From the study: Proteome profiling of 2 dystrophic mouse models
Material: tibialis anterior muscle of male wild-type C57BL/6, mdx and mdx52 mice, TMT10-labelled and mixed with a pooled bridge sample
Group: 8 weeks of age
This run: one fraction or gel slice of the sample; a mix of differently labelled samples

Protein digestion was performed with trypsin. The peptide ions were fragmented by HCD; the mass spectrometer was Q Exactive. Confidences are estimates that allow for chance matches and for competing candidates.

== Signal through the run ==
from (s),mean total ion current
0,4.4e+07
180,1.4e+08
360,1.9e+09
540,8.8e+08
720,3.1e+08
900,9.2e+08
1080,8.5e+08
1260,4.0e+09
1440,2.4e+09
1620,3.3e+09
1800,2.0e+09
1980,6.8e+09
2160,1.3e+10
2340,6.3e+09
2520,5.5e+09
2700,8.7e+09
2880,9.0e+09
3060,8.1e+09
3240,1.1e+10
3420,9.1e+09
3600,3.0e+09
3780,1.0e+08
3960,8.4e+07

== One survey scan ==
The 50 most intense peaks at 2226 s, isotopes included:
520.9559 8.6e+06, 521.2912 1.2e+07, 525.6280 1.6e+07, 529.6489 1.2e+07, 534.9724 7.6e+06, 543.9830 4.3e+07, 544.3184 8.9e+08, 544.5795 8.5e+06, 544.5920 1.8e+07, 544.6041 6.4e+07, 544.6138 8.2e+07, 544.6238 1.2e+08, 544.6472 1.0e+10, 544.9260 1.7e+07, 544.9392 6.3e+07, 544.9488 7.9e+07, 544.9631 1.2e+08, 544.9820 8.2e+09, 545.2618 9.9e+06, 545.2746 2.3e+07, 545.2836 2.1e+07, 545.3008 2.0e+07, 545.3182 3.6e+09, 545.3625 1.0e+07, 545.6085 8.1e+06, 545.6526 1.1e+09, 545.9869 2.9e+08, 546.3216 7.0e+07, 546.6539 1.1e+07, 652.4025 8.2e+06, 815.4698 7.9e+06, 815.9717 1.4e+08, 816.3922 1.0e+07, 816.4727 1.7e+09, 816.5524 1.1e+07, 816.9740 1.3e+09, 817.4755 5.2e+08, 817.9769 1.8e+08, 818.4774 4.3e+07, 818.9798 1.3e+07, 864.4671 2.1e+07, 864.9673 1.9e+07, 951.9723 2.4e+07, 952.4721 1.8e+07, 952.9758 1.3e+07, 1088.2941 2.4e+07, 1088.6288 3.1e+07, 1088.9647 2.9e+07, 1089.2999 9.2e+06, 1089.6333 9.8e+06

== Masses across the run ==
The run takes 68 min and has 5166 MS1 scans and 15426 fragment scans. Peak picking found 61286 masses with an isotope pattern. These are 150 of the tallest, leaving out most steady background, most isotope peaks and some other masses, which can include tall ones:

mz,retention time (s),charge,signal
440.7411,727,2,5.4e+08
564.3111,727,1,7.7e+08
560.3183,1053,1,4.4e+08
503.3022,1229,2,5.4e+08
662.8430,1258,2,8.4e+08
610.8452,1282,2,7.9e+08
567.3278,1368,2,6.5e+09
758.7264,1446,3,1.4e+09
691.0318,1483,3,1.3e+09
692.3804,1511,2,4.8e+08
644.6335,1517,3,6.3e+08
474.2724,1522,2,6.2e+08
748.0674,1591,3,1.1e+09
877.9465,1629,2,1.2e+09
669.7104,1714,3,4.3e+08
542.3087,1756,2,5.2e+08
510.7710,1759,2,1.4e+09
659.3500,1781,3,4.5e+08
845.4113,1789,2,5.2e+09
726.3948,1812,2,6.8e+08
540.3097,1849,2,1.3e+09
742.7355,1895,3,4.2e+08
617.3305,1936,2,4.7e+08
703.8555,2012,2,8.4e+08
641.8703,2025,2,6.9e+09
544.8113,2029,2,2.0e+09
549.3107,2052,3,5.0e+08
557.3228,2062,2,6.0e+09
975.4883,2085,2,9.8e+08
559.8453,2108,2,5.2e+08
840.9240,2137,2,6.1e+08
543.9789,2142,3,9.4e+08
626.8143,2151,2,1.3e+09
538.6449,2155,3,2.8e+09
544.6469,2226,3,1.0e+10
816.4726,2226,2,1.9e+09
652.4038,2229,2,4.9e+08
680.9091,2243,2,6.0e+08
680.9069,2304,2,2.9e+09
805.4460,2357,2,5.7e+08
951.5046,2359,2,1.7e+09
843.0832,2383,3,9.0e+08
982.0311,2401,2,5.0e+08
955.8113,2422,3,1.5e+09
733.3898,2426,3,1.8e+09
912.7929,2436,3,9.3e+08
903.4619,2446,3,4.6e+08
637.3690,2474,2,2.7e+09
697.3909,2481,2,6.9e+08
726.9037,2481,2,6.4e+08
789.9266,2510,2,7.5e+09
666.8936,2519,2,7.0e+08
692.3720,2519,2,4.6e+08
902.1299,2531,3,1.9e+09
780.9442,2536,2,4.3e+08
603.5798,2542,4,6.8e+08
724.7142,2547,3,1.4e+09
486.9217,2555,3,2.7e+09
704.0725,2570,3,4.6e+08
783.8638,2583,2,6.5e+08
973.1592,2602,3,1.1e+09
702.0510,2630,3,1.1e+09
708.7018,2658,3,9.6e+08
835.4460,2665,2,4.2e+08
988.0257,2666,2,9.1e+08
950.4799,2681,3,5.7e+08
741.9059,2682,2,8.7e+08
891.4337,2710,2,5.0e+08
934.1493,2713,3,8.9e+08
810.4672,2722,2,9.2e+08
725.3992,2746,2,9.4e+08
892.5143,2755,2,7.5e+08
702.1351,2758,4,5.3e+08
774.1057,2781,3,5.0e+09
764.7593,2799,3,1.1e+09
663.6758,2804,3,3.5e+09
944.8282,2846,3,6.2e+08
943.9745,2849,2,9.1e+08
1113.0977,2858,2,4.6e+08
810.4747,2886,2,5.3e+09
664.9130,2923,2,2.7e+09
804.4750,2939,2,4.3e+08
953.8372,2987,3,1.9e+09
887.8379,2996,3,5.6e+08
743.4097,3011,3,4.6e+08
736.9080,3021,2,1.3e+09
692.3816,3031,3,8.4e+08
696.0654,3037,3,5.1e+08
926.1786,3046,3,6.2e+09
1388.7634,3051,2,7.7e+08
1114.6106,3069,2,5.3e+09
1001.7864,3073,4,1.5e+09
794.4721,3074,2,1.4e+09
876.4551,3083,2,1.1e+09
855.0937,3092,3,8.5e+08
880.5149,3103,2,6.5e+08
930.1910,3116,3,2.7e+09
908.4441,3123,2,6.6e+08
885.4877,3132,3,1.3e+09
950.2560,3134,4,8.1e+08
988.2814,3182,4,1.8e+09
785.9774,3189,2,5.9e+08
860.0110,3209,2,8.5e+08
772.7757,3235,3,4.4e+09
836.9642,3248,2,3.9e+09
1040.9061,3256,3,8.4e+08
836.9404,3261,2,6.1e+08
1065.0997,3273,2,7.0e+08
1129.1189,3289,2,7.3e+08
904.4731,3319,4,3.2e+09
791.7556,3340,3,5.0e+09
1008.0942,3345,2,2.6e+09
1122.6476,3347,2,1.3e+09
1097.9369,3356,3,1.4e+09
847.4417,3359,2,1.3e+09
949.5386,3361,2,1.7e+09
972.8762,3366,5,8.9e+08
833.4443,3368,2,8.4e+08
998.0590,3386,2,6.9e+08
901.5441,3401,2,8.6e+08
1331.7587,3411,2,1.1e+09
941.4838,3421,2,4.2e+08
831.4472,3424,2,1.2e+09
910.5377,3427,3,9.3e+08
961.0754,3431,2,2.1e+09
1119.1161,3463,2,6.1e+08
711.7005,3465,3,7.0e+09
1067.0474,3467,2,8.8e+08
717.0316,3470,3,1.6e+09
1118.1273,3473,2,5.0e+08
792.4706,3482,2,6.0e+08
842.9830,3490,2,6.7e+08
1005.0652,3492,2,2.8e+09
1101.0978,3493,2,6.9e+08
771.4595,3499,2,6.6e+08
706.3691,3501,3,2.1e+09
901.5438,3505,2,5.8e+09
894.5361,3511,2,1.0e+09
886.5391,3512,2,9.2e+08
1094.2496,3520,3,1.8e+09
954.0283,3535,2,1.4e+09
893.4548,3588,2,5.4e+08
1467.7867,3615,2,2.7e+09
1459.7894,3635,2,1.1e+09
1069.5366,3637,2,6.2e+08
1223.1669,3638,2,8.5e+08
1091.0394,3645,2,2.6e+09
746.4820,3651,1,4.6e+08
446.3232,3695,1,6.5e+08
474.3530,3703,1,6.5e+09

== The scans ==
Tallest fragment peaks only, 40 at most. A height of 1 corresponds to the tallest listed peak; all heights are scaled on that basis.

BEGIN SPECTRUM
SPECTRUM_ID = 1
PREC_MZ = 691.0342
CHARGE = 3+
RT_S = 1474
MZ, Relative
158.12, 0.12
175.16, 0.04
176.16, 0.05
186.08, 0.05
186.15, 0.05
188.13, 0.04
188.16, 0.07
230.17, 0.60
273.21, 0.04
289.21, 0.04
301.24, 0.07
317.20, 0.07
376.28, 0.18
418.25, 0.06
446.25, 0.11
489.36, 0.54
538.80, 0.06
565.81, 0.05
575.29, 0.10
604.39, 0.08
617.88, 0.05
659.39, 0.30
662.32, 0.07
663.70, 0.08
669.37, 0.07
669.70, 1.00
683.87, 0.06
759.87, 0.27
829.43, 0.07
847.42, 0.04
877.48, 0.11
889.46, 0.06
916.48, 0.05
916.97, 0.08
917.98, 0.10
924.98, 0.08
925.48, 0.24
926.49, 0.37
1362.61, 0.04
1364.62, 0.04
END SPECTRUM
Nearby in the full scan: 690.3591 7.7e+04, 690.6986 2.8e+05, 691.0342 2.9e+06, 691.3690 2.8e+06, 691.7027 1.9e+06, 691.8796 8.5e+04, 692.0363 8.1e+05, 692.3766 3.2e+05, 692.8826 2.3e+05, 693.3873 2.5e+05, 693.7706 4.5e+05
Interpretation: (tmt)-SEEDM(ox)K(tmt)GSEDLK(tmt)
Reliability: confident, 99%
Could also be: none
Source protein: Myoglobin (Mb, P04247)
Peak assignments:
- whole tag, 230.17
- a1, 289.21
- b1, 317.20
- y1, 376.28
- a2, 418.25
- b2, 446.25
- y2, 489.36
- b3, 575.29
- y3, 604.39
- y7(2+), 617.88
- precursor-CH4SO(3+), 669.70
- y6, 877.48

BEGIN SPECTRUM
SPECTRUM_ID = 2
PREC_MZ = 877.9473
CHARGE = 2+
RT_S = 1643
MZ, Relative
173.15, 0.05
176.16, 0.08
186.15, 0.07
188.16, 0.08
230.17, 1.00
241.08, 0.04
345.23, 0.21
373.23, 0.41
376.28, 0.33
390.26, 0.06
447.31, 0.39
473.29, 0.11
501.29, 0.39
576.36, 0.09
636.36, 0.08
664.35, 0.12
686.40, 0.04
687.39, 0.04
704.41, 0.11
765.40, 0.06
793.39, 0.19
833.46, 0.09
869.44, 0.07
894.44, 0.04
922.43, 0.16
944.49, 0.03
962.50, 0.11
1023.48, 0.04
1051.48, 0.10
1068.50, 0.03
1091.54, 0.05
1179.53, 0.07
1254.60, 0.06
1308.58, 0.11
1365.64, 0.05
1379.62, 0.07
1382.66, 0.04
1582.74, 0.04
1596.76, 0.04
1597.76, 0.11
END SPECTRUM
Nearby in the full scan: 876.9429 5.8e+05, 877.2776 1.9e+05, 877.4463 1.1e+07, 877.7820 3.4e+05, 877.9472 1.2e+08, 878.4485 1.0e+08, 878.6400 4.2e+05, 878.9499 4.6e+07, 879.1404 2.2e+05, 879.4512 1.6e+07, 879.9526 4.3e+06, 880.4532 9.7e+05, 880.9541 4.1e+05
Interpretation: (tmt)-E(me)QYEEEQEAK(tmt)
Reliability: probable, 90%
Could also be: none
Source protein: Myosin-4 (Myh4, Q5SX39) (or a close relative)
Peak assignments:
- whole tag, 230.17
- a1, 345.23
- b1, 373.23
- y1, 376.28
- y2, 447.31
- a2, 473.29
- b2, 501.29
- y3, 576.36
- a3, 636.36
- b3, 664.35
- y4-H2O, 686.40
- y4-NH3, 687.39
- y4, 704.41
- a4, 765.40
- b4, 793.39
- y5, 833.46
- a5, 894.44
- b5, 922.43
- y6-H2O, 944.49
- y6, 962.50
- a6, 1023.48
- b6, 1051.48
- y7, 1091.54
- b7, 1179.53
- y8, 1254.60
- b8, 1308.58
- y9-NH3, 1365.64
- b9, 1379.62
- y9, 1382.66

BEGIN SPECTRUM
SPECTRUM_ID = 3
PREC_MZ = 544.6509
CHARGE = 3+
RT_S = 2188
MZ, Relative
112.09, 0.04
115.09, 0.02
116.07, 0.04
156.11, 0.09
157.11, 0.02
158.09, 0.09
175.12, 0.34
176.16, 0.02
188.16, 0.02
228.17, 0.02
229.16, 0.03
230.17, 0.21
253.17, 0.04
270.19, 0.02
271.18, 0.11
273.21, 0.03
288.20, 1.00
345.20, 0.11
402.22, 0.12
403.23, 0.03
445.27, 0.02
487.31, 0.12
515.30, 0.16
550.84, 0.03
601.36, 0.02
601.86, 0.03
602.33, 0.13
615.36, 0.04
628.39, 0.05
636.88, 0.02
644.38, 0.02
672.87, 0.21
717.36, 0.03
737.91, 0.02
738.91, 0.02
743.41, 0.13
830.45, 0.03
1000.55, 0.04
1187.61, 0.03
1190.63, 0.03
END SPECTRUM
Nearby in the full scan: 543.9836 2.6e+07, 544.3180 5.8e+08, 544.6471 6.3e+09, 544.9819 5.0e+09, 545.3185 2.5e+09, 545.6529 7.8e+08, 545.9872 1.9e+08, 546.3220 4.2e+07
Interpretation: (tmt)-DGIIDK(tmt)EDLR
Reliability: confident, 99%
Could also be: none
Source protein: Myosin regulatory light chain 11 (Myl11, P97457)
Peak assignments:
- R-NH3 immonium, 112.09
- y1-H2O, 157.11
- y1-NH3, 158.09
- y1, 175.12
- whole tag, 230.17
- y2-H2O, 270.19
- y2-NH3, 271.18
- y2, 288.20
- b1, 345.20
- b2, 402.22
- y3, 403.23
- y5(2+), 445.27
- a3, 487.31
- b3, 515.30
- b6(2+), 550.84
- int(DK(tmt)E), 602.33
- b7(2+), 615.36
- b4, 628.39
- y9(2+), 644.38
- b8(2+), 672.87
- int(DK(tmt)ED), 717.36
- b5, 743.41

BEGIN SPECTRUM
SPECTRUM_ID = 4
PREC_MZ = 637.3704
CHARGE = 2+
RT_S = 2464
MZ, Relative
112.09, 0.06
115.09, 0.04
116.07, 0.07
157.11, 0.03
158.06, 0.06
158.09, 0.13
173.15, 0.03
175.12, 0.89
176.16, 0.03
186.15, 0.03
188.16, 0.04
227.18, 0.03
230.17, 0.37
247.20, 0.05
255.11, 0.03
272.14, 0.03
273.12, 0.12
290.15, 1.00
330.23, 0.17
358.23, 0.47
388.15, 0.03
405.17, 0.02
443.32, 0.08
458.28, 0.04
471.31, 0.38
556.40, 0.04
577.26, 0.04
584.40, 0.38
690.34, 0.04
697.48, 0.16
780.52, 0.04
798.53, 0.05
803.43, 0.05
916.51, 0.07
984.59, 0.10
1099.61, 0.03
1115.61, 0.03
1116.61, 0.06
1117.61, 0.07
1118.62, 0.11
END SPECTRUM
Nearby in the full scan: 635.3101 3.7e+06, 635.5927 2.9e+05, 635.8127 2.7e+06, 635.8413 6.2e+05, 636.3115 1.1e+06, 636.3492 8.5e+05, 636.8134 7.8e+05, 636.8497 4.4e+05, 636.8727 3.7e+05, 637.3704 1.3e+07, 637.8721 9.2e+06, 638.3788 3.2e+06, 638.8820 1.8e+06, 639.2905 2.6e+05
Interpretation: (tmt)-QLLLTADDR
Reliability: confident, 99%
Could also be: none
Source protein: Fructose-bisphosphate aldolase A (Aldoa, P05064)
Peak assignments:
- R-NH3 immonium, 112.09
- y1-H2O, 157.11
- y1-NH3, 158.09
- y1, 175.12
- int(LL), 227.18
- whole tag, 230.17
- y2-H2O, 272.14
- y2-NH3, 273.12
- y2, 290.15
- a1, 330.23
- b1, 358.23
- y3-NH3, 388.15
- y3, 405.17
- a2, 443.32
- b2, 471.31
- a3, 556.40
- y5, 577.26
- b3, 584.40
- y6, 690.34
- b4, 697.48
- b5-H2O, 780.52
- b5, 798.53
- y7, 803.43
- y8, 916.51
- b7, 984.59
- b8, 1099.61

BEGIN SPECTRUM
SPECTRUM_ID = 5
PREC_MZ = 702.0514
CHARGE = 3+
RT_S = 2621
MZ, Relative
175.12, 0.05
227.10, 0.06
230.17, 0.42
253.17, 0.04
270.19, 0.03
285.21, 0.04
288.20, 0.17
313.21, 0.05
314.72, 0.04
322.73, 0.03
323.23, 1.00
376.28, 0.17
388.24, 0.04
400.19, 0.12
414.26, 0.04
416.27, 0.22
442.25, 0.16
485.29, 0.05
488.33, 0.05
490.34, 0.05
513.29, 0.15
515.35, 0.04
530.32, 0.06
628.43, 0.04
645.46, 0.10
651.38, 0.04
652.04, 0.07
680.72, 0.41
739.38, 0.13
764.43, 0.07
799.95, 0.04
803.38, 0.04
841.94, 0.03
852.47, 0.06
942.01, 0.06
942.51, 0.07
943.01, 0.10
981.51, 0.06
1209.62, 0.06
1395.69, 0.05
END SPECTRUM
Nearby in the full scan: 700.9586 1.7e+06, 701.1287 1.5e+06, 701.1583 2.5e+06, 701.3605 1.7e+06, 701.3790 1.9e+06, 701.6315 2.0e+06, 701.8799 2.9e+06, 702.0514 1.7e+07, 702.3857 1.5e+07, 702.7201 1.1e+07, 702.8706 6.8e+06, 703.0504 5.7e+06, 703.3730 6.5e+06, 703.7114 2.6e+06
Interpretation: (tmt)-M(ox)EAPEIELDADLRK(tmt)
Reliability: confident, 99%
Could also be: none
Source protein: Titin (Ttn, A2ASS6)
Peak assignments:
- int(PE), 227.10
- whole tag, 230.17
- int(LR), 270.19
- y3-NH3(2+), 314.72
- y3(2+), 323.23
- y1, 376.28
- y5(2+), 416.27
- b2-CH4SO, 442.25
- b3-CH4SO, 513.29
- y2-NH3, 515.35
- y7(2+), 530.32
- y3-NH3, 628.43
- y3, 645.46
- y9(2+), 651.38
- precursor-CH4SO(3+), 680.72
- b5-CH4SO, 739.38
- y11(2+), 764.43
- y12(2+), 799.95
- b5, 803.38
- b6-CH4SO, 852.47
- b7-CH4SO, 981.51
- b9-CH4SO, 1209.62
- b11-CH4SO, 1395.69

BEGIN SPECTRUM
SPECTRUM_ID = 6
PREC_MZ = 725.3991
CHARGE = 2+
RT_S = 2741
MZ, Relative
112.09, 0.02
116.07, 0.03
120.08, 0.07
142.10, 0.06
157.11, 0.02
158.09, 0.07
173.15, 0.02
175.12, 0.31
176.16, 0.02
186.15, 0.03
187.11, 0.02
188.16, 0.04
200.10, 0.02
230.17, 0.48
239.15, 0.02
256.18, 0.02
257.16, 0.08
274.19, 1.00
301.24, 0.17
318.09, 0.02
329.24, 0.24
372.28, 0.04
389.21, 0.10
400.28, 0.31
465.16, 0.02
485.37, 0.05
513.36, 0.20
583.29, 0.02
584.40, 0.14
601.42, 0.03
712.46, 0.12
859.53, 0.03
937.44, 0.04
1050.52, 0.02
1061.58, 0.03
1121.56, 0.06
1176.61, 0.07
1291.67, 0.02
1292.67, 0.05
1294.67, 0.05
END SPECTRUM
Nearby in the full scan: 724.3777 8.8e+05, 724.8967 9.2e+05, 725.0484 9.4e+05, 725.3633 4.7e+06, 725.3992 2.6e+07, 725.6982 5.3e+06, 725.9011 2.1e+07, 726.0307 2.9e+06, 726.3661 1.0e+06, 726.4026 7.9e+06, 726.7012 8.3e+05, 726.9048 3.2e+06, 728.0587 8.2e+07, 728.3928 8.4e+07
Interpretation: (tmt)-VAIAQFSDDVR
Reliability: confident, 99%
Could also be: none
Source protein: Collagen alpha-3(VI) chain (Col6a3, E9PWQ3)
Peak assignments:
- R-NH3 immonium, 112.09
- F immonium, 120.08
- y1-H2O, 157.11
- y1-NH3, 158.09
- y1, 175.12
- int(AQ), 200.10
- whole tag, 230.17
- y2-H2O, 256.18
- y2-NH3, 257.16
- y2, 274.19
- a1, 301.24
- int(SDD), 318.09
- b1, 329.24
- a2, 372.28
- y3, 389.21
- b2, 400.28
- int(FSDD), 465.16
- a3, 485.37
- b3, 513.36
- b4, 584.40
- b5, 712.46
- b6, 859.53
- y8, 937.44
- y9, 1050.52
- b8, 1061.58
- y10, 1121.56
- b9, 1176.61

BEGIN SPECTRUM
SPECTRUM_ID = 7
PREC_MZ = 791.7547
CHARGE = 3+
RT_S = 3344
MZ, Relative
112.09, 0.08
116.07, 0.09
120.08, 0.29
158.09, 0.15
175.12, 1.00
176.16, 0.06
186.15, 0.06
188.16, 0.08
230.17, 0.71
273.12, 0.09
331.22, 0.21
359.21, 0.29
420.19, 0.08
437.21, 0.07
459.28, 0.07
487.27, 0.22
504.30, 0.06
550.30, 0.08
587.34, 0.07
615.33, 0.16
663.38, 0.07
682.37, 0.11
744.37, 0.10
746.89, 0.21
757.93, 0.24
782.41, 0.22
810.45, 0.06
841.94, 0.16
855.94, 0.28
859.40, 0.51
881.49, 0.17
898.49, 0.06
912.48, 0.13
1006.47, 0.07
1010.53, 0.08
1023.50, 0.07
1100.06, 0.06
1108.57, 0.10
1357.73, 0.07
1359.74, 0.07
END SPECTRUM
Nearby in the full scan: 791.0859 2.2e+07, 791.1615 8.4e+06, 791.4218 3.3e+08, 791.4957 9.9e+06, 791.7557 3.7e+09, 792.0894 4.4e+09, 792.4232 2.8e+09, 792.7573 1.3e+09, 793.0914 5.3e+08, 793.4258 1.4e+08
Interpretation: (tmt)-EQQEDFK(tmt)EAFLLFDR
Reliability: confident, 99%
Could also be: none
Source protein: Myosin light chain 1/3, skeletal muscle isoform (Myl1, P05977)
Peak assignments:
- R-NH3 immonium, 112.09
- F immonium, 120.08
- y1-NH3, 158.09
- y1, 175.12
- whole tag, 230.17
- y2-NH3, 273.12
- a1, 331.22
- b1, 359.21
- y3-NH3, 420.19
- y3, 437.21
- a2, 459.28
- b2, 487.27
- y4, 550.30
- a3, 587.34
- b3, 615.33
- y5, 663.38
- b7(2+), 682.37
- b4, 744.37
- b8(2+), 746.89
- y10(2+), 757.93
- b9(2+), 782.41
- y6, 810.45
- b10(2+), 855.94
- b5, 859.40
- y7, 881.49
- b11(2+), 912.48
- b6, 1006.47
- y8, 1010.53

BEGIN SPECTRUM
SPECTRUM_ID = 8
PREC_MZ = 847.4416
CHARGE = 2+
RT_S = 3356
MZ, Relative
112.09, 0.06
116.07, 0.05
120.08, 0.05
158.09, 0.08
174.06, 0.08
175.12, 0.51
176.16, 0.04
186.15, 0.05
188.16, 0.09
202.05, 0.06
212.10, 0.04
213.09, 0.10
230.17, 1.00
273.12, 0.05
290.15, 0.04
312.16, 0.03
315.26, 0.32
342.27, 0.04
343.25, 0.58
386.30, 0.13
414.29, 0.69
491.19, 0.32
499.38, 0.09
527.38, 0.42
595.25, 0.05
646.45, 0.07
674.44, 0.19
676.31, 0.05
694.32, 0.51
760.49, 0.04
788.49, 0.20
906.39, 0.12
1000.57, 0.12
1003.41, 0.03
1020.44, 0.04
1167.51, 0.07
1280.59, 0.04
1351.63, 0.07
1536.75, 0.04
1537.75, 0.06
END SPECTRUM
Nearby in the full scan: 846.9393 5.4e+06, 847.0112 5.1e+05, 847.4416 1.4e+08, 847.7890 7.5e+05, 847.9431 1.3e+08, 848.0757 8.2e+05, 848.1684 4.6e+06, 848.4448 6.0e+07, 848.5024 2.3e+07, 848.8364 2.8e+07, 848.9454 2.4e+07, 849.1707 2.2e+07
Interpretation: (tmt)-LALFNPDVSW(diox)DR
Reliability: probable, 90%
Could also be: none
Source protein: Cytochrome c oxidase subunit NDUFA4 (Ndufa4, Q62425)
Peak assignments:
- R-NH3 immonium, 112.09
- F immonium, 120.08
- y1-NH3, 158.09
- y1, 175.12
- int(NP), 212.10
- int(PD), 213.09
- whole tag, 230.17
- y2-NH3, 273.12
- y2, 290.15
- int(PDV), 312.16
- a1, 315.26
- b1, 343.25
- a2, 386.30
- b2, 414.29
- y3-NH3, 491.19
- a3, 499.38
- b3, 527.38
- y4, 595.25
- a4, 646.45
- b4, 674.44
- y5, 694.32
- a5, 760.49
- b5, 788.49
- y7, 906.39
- b7, 1000.57
- y8-NH3, 1003.41
- y8, 1020.44
- y9, 1167.51
- y10, 1280.59
- y11, 1351.63

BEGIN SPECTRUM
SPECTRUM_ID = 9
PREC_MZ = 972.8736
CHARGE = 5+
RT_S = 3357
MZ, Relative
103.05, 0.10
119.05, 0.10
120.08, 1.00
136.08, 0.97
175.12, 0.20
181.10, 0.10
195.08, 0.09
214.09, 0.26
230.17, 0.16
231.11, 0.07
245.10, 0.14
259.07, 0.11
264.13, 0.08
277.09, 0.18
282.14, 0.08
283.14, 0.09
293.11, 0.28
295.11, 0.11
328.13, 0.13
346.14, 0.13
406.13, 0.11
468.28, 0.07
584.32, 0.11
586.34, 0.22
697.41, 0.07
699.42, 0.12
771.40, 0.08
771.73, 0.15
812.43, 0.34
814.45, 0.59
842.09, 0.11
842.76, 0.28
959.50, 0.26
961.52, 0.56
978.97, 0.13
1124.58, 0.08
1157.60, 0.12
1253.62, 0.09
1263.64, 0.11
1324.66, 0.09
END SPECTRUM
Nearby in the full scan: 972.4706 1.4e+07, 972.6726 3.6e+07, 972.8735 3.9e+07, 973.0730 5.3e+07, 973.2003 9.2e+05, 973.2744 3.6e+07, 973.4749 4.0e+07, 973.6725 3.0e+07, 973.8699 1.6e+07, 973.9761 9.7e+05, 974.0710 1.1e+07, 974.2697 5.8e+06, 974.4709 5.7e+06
Interpretation: (tmt)-LNEIDFYEAFM(ox)EEPM(ox)TIPDK(tmt)PNSEEEIVSFVEEHRR
Reliability: probable, 90%
Could also be: none
Source protein: Calsequestrin-1 (Casq1, O09165)
Peak assignments:
- F immonium, 120.08
- Y immonium, 136.08
- y1, 175.12
- whole tag, 230.17
- int(PM(ox)), 245.10
- int(M(ox)E-H2O), 259.07
- int(M(ox)E), 277.09
- int(YE), 293.11
- int(FM(ox)), 295.11
- int(PM(ox)T-H2O), 328.13
- int(PM(ox)T), 346.14
- int(M(ox)EE), 406.13
- y3, 468.28
- b3, 586.34
- b4, 699.42
- b5, 814.45
- y19(3+), 842.76
- b6, 961.52
- y16(2+), 978.97
- b7, 1124.58
- y17(2+), 1157.60
- b8, 1253.62
- y19(2+), 1263.64
- b9, 1324.66

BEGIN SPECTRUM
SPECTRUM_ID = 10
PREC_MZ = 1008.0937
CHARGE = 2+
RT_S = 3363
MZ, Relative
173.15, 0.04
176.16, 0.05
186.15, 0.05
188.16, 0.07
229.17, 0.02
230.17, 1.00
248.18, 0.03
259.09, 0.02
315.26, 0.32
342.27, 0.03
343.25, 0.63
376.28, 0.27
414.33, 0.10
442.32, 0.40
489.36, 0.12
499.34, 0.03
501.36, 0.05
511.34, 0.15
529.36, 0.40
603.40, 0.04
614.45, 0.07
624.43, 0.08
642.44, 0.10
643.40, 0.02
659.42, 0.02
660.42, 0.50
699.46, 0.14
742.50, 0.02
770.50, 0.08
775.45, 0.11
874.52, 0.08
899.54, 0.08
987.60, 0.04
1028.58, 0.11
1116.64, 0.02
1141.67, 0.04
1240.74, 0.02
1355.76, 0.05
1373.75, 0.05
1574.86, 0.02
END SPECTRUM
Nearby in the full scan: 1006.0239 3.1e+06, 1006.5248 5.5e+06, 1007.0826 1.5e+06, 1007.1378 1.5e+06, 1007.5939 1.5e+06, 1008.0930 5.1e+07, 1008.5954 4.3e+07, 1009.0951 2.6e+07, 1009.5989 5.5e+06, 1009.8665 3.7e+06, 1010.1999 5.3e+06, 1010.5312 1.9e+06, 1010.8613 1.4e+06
Interpretation: (tmt)-LVSIGAEEIVDGNLK(tmt)
Reliability: confident, 99%
Could also be: none
Source protein: Alpha-actinin-3 (Actn3, O88990)
Peak assignments:
- whole tag, 230.17
- int(EE), 259.09
- a1, 315.26
- b1, 343.25
- y1, 376.28
- a2, 414.33
- b2, 442.32
- y2, 489.36
- a3, 501.36
- b3-H2O, 511.34
- b3, 529.36
- y3, 603.40
- a4, 614.45
- b4-H2O, 624.43
- b4, 642.44
- y4-NH3, 643.40
- y4, 660.42
- b5, 699.46
- a6, 742.50
- b6, 770.50
- y5, 775.45
- y6, 874.52
- b7, 899.54
- y7, 987.60
- b8, 1028.58
- y8, 1116.64
- b9, 1141.67
- b10, 1240.74
- b11, 1355.76
- y11, 1373.75

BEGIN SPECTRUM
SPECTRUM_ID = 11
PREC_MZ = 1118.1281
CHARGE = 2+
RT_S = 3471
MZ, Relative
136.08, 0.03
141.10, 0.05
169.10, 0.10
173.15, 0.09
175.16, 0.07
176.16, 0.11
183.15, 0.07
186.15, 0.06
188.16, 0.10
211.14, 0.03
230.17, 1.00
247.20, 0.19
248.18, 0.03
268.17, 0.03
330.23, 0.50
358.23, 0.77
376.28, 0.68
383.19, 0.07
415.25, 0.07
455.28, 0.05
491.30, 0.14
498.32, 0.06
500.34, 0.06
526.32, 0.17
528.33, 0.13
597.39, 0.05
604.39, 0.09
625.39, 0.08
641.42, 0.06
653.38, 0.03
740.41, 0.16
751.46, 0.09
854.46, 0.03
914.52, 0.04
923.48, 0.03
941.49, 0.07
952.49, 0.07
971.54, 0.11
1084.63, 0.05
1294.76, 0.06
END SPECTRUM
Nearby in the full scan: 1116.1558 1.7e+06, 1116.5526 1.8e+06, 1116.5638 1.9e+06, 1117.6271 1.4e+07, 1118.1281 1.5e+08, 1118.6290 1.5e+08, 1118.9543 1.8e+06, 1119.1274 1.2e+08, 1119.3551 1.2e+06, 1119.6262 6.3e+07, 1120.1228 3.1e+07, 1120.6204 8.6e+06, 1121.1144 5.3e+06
Interpretation: (tmt)-QPAVDGGSPILGYFIDK(tmt)
Reliability: confident, 99%
Could also be: none
Source protein: Myomesin-1 (Myom1, Q62234)
Peak assignments:
- Y immonium, 136.08
- int(PA-CO), 141.10
- int(PA), 169.10
- int(PI-CO), 183.15
- int(PI), 211.14
- whole tag, 230.17
- int(PAV), 268.17
- a1, 330.23
- b1, 358.23
- y1, 376.28
- int(PAVD), 383.19
- b2, 455.28
- y2, 491.30
- a3, 498.32
- b3, 526.32
- a4, 597.39
- y3, 604.39
- b4, 625.39
- b5, 740.41
- y4, 751.46
- b7, 854.46
- y5, 914.52
- b8-H2O, 923.48
- b8, 941.49
- y6, 971.54
- y7, 1084.63
- y9, 1294.76
Probably mixed in: (tmt)-QGLLPLTFADPSDYNK(tmt) (2+), giving b2 415.25, b3 528.33, b4 641.42, y3 653.38, y6 952.49

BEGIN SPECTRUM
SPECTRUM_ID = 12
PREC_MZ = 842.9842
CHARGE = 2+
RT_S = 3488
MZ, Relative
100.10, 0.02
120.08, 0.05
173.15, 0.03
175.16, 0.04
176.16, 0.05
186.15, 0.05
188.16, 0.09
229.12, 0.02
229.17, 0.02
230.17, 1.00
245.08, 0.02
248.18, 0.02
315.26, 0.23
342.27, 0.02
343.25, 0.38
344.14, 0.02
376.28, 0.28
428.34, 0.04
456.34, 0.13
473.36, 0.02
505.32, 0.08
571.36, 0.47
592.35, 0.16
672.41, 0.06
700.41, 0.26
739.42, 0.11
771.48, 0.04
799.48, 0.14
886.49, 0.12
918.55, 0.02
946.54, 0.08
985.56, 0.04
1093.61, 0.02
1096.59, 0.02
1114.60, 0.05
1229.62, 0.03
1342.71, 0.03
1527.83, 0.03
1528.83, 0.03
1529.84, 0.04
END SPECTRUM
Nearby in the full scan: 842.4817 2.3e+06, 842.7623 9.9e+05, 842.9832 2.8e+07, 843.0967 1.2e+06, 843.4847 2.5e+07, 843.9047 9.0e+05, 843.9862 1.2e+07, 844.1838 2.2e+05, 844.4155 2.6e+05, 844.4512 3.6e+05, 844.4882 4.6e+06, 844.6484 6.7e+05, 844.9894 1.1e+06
Interpretation: (tmt)-LLDEVFFSEK(tmt)
Reliability: confident, 99%
Could also be: none
Source protein: Proteasome subunit alpha type-4 (Psma4, Q9R1P0)
Peak assignments:
- F immonium, 120.08
- int(LD), 229.12
- whole tag, 230.17
- int(DE), 245.08
- a1, 315.26
- b1, 343.25
- int(DEV), 344.14
- y1, 376.28
- a2, 428.34
- b2, 456.34
- y2, 505.32
- b3, 571.36
- y3, 592.35
- a4, 672.41
- b4, 700.41
- y4, 739.42
- a5, 771.48
- b5, 799.48
- y5, 886.49
- a6, 918.55
- b6, 946.54
- y6, 985.56
- b7, 1093.61
- y7-H2O, 1096.59
- y7, 1114.60
- y8, 1229.62
- y9, 1342.71

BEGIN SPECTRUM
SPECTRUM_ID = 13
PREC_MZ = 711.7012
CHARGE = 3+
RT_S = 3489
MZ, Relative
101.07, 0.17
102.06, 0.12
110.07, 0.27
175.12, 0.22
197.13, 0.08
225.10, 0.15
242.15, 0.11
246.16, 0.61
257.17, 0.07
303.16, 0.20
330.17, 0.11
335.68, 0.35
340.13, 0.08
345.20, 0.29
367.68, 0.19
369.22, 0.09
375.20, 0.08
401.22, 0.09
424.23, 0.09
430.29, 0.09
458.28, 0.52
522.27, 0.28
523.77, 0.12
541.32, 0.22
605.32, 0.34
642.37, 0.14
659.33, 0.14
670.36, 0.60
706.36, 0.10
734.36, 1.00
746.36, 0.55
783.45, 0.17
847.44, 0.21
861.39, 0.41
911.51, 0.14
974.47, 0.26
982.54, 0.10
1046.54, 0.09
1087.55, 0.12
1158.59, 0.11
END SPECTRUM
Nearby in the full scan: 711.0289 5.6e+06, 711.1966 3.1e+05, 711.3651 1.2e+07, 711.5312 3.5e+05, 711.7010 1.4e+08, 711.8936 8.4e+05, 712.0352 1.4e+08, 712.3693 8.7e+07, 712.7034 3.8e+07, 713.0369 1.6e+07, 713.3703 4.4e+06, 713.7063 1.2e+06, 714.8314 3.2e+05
Interpretation: (tmt)-DLM(ox)ELQALIDSHFEAR
Reliability: confident, 99%
Could also be: none
Source protein: Troponin T, fast skeletal muscle (Tnnt3, Q9QZ47)
Peak assignments:
- Q immonium, 101.07
- E immonium, 102.06
- H immonium, 110.07
- y1, 175.12
- int(SH), 225.10
- int(LQ), 242.15
- y2, 246.16
- y5(2+), 330.17
- int(DSH), 340.13
- b1, 345.20
- y3, 375.20
- a2, 430.29
- b2, 458.28
- y4, 522.27
- b3-CH4SO, 541.32
- b3, 605.32
- y5, 659.33
- b4-CH4SO, 670.36
- a4, 706.36
- b4, 734.36
- y6, 746.36
- b5-CH4SO, 783.45
- b5, 847.44
- y7, 861.39
- b6-CH4SO, 911.51
- y8, 974.47
- b7-CH4SO, 982.54
- b7, 1046.54
- y9, 1087.55
- y10, 1158.59

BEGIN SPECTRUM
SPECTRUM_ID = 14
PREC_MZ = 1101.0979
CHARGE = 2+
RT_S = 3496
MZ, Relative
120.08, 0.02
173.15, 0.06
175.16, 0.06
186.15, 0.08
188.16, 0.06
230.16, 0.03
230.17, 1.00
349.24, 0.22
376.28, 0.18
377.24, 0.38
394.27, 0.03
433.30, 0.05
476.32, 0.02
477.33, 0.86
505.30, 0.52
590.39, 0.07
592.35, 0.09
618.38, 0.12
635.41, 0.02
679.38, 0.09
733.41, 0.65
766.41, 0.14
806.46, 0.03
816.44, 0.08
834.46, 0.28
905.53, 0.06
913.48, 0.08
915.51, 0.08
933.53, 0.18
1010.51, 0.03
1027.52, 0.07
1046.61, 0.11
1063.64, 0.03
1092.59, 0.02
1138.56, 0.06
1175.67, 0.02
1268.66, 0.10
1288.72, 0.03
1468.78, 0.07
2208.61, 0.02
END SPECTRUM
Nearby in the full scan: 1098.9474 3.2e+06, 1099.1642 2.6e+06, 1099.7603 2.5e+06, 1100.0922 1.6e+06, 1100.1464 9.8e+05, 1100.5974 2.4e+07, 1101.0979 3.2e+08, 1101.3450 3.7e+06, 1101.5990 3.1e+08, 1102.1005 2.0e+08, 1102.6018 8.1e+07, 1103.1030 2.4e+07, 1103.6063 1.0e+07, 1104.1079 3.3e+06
Interpretation: (tmt)-FQLDTVLQNFSSDTK(tmt)
Reliability: confident, 99%
Could also be: none
Source protein: Nebulin (Neb, A0A571BF58)
Peak assignments:
- F immonium, 120.08
- whole tag, 230.17
- a1, 349.24
- y1, 376.28
- b1, 377.24
- y2, 477.33
- b2, 505.30
- a3, 590.39
- y3, 592.35
- b3, 618.38
- y4, 679.38
- b4, 733.41
- y5, 766.41
- a5, 806.46
- b5-H2O, 816.44
- b5, 834.46
- a6, 905.53
- y6, 913.48
- b6-H2O, 915.51
- b6, 933.53
- y7-NH3, 1010.51
- y7, 1027.52
- b7, 1046.61
- precursor-NH3(2+), 1092.59
- y8-NH3, 1138.56
- y9, 1268.66
- b9, 1288.72
- y11, 1468.78

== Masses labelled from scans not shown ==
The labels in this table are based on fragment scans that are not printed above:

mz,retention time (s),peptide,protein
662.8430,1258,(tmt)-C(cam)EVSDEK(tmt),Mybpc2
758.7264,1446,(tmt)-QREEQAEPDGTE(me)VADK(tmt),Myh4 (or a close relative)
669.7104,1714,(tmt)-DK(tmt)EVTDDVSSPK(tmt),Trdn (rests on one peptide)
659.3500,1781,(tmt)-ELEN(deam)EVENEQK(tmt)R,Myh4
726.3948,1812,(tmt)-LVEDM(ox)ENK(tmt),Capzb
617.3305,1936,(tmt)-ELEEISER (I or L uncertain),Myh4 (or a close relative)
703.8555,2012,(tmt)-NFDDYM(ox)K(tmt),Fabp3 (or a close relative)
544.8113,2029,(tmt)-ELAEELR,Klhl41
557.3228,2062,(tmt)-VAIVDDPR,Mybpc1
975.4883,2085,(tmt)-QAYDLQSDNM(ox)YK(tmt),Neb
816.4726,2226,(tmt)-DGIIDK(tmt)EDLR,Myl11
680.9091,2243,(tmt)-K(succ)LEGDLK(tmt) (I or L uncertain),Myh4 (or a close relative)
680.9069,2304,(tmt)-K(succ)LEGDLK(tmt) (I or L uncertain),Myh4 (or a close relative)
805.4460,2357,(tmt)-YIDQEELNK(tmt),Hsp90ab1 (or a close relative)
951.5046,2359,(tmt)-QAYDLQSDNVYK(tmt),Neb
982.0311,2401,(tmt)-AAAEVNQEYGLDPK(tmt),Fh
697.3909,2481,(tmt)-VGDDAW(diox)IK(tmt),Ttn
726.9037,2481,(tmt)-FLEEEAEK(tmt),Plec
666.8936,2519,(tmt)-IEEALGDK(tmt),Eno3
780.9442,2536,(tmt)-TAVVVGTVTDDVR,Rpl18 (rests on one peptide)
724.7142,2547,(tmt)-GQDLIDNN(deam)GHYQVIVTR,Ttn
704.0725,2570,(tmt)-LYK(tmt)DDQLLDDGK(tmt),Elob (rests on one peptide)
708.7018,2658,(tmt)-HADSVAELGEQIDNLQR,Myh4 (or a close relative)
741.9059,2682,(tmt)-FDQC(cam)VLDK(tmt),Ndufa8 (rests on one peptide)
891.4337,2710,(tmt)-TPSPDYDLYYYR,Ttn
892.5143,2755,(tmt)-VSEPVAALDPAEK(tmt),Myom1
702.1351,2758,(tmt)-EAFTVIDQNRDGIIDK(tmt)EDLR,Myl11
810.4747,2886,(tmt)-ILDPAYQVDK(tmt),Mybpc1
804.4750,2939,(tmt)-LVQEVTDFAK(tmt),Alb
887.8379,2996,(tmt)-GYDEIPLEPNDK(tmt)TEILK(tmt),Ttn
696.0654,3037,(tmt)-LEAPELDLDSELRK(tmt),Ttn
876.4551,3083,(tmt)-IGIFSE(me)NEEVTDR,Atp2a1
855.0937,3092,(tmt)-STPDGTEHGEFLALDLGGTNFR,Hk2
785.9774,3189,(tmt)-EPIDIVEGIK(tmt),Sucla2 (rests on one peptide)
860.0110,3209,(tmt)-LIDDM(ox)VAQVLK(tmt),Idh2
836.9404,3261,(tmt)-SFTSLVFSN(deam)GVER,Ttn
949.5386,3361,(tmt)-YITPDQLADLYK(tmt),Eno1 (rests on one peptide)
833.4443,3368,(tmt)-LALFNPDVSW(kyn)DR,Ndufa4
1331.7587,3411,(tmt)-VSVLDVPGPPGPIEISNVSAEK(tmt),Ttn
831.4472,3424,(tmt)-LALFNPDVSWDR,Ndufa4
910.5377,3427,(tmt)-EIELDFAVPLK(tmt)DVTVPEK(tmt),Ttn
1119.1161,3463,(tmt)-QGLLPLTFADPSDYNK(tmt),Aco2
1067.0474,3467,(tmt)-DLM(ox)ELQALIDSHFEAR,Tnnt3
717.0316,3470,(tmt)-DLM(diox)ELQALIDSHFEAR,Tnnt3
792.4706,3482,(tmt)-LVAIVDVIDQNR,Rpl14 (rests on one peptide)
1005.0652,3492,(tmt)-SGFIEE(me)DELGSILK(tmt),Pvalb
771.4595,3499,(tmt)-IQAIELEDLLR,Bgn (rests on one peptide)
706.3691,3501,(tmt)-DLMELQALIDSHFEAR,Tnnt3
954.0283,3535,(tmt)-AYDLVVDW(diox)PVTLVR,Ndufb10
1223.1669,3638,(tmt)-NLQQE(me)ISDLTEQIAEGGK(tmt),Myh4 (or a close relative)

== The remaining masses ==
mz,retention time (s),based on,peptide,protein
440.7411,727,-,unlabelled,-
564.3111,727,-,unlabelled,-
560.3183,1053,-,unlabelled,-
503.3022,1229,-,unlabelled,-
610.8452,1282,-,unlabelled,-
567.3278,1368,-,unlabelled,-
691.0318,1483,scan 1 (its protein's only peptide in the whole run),(tmt)-SEEDM(ox)K(tmt)GSEDLK(tmt),Mb (rests on one peptide)
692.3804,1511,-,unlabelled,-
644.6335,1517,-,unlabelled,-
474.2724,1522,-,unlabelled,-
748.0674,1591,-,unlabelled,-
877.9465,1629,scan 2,(tmt)-E(me)QYEEEQEAK(tmt),Myh4 (or a close relative)
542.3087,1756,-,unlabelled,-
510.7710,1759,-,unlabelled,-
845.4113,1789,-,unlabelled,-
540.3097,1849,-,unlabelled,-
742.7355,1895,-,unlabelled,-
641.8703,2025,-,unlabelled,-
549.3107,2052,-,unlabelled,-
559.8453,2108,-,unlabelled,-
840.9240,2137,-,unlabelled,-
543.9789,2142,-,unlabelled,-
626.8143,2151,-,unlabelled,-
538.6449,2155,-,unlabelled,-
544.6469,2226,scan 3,(tmt)-DGIIDK(tmt)EDLR,Myl11
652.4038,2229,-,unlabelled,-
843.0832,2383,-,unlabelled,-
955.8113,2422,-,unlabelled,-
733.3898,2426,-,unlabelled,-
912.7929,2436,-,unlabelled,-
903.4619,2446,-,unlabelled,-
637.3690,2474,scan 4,(tmt)-QLLLTADDR,Aldoa
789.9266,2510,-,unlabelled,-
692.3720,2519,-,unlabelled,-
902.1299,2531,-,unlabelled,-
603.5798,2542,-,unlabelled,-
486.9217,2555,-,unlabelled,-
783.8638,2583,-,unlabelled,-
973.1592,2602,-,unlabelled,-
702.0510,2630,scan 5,(tmt)-M(ox)EAPEIELDADLRK(tmt),Ttn
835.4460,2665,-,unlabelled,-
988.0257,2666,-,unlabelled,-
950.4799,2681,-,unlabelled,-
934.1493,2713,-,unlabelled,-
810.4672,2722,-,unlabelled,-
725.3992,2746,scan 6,(tmt)-VAIAQFSDDVR,Col6a3
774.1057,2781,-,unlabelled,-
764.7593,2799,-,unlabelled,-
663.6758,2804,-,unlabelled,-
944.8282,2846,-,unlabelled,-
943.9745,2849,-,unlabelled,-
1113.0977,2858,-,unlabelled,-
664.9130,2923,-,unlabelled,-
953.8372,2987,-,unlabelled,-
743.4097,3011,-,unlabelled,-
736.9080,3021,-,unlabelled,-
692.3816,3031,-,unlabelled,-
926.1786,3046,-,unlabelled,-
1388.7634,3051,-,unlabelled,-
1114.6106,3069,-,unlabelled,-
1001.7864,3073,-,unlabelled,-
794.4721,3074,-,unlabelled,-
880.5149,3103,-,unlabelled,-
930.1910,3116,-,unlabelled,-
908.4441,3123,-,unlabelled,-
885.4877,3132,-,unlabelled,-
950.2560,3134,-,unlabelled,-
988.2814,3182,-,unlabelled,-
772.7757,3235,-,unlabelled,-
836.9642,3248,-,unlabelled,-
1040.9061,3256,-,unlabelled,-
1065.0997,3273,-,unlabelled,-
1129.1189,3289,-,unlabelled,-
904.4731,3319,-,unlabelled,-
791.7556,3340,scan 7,(tmt)-EQQEDFK(tmt)EAFLLFDR,Myl1
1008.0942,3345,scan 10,(tmt)-LVSIGAEEIVDGNLK(tmt),Actn3
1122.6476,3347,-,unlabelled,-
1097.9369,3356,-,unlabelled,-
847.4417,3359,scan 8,(tmt)-LALFNPDVSW(diox)DR,Ndufa4
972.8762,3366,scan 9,(tmt)-LNEIDFYEAFM(ox)EEPM(ox)TIPDK(tmt)PNSEEEIVSFVEEHRR,Casq1
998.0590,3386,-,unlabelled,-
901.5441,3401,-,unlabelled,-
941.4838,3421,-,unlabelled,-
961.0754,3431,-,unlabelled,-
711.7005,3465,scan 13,(tmt)-DLM(ox)ELQALIDSHFEAR,Tnnt3
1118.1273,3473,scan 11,(tmt)-QPAVDGGSPILGYFIDK(tmt),Myom1
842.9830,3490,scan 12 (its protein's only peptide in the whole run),(tmt)-LLDEVFFSEK(tmt),Psma4 (rests on one peptide)
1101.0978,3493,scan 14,(tmt)-FQLDTVLQNFSSDTK(tmt),Neb
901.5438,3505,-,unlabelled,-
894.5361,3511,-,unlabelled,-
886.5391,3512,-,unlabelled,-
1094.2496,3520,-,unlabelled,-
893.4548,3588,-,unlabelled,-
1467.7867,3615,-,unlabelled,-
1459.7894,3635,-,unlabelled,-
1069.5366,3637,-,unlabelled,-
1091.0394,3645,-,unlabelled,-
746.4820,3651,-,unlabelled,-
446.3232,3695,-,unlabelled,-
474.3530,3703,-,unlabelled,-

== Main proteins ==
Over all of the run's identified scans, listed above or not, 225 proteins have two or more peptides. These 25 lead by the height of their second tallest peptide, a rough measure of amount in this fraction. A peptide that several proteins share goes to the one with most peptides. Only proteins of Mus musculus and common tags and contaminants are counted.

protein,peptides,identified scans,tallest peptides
"Myosin-binding protein C, slow-type (Mybpc1, Q6P6L5)",11,20,6.0e+09 5.3e+09 6.4e+07
"Myosin-4 (Myh4, Q5SX39)",85,165,2.9e+09 2.6e+09 1.4e+09
"Actin, alpha skeletal muscle (Acta1, P68134)",13,23,1.9e+09 1.5e+09 1.4e+08
"Titin (Ttn, A2ASS6)",152,208,1.4e+09 1.1e+09 1.1e+09
"Nebulin (Neb, A0A571BF58)",53,64,1.7e+09 9.8e+08 6.9e+08
"Myosin regulatory light chain 11 (Myl11, P97457)",11,47,1.0e+10 5.3e+08 3.7e+08
"Myomesin-1 (Myom1, Q62234)",6,11,7.5e+08 5.0e+08 1.3e+07
"Tropomyosin alpha-1 chain (Tpm1, P58771)",17,25,9.2e+08 3.9e+08 3.5e+08
"Creatine kinase M-type (Ckm, P07310)",11,24,6.7e+09 2.3e+08 2.2e+08
"Alpha-actinin-2 (Actn2, Q9JI91)",10,17,6.1e+08 2.2e+08 1.2e+08
"Albumin (Alb, P07724)",15,21,4.3e+08 2.1e+08 1.5e+08
"Sarcoplasmic/endoplasmic reticulum calcium ATPase 1 (Atp2a1, Q8R429)",14,20,1.1e+09 2.1e+08 1.9e+08
"Plectin (Plec, Q9QXS1)",15,18,6.4e+08 2.1e+08 8.2e+07
"Parvalbumin alpha (Pvalb, P32848)",6,8,2.8e+09 1.9e+08 1.3e+08
"Fructose-bisphosphate aldolase A (Aldoa, P05064)",8,11,2.7e+09 1.8e+08 8.7e+07
"Beta-enolase (Eno3, P21550)",7,9,7.0e+08 1.5e+08 1.2e+07
"Acyl carrier protein, mitochondrial (Ndufab1, Q9CR21)",2,5,1.4e+08 1.4e+08
"Alpha-actinin-3 (Actn3, O88990)",19,28,2.6e+09 1.2e+08 1.0e+08
"Sarcalumenin (Srl, Q7TQ48)",7,10,1.3e+08 9.4e+07 1.7e+07
"Glycogen phosphorylase, muscle form (Pygm, Q9WUB3)",9,12,3.9e+08 9.1e+07 2.8e+07
"Obscurin (Obscn, A2AAJ9)",12,18,2.1e+08 8.6e+07 4.1e+07
"Large ribosomal subunit protein eL21 (Rpl21, O09167)",2,3,8.1e+07 7.7e+07
"ATP synthase peripheral stalk subunit F6, mitochondrial (Atp5pf, P97450)",2,2,1.2e+08 7.4e+07
"Spectrin beta chain, non-erythrocytic 1 (Sptbn1, Q62261)",2,2,6.3e+07 6.1e+07
"Cytochrome c oxidase subunit NDUFA4 (Ndufa4, Q62425)",3,10,1.3e+09 6.0e+07 7.1e+06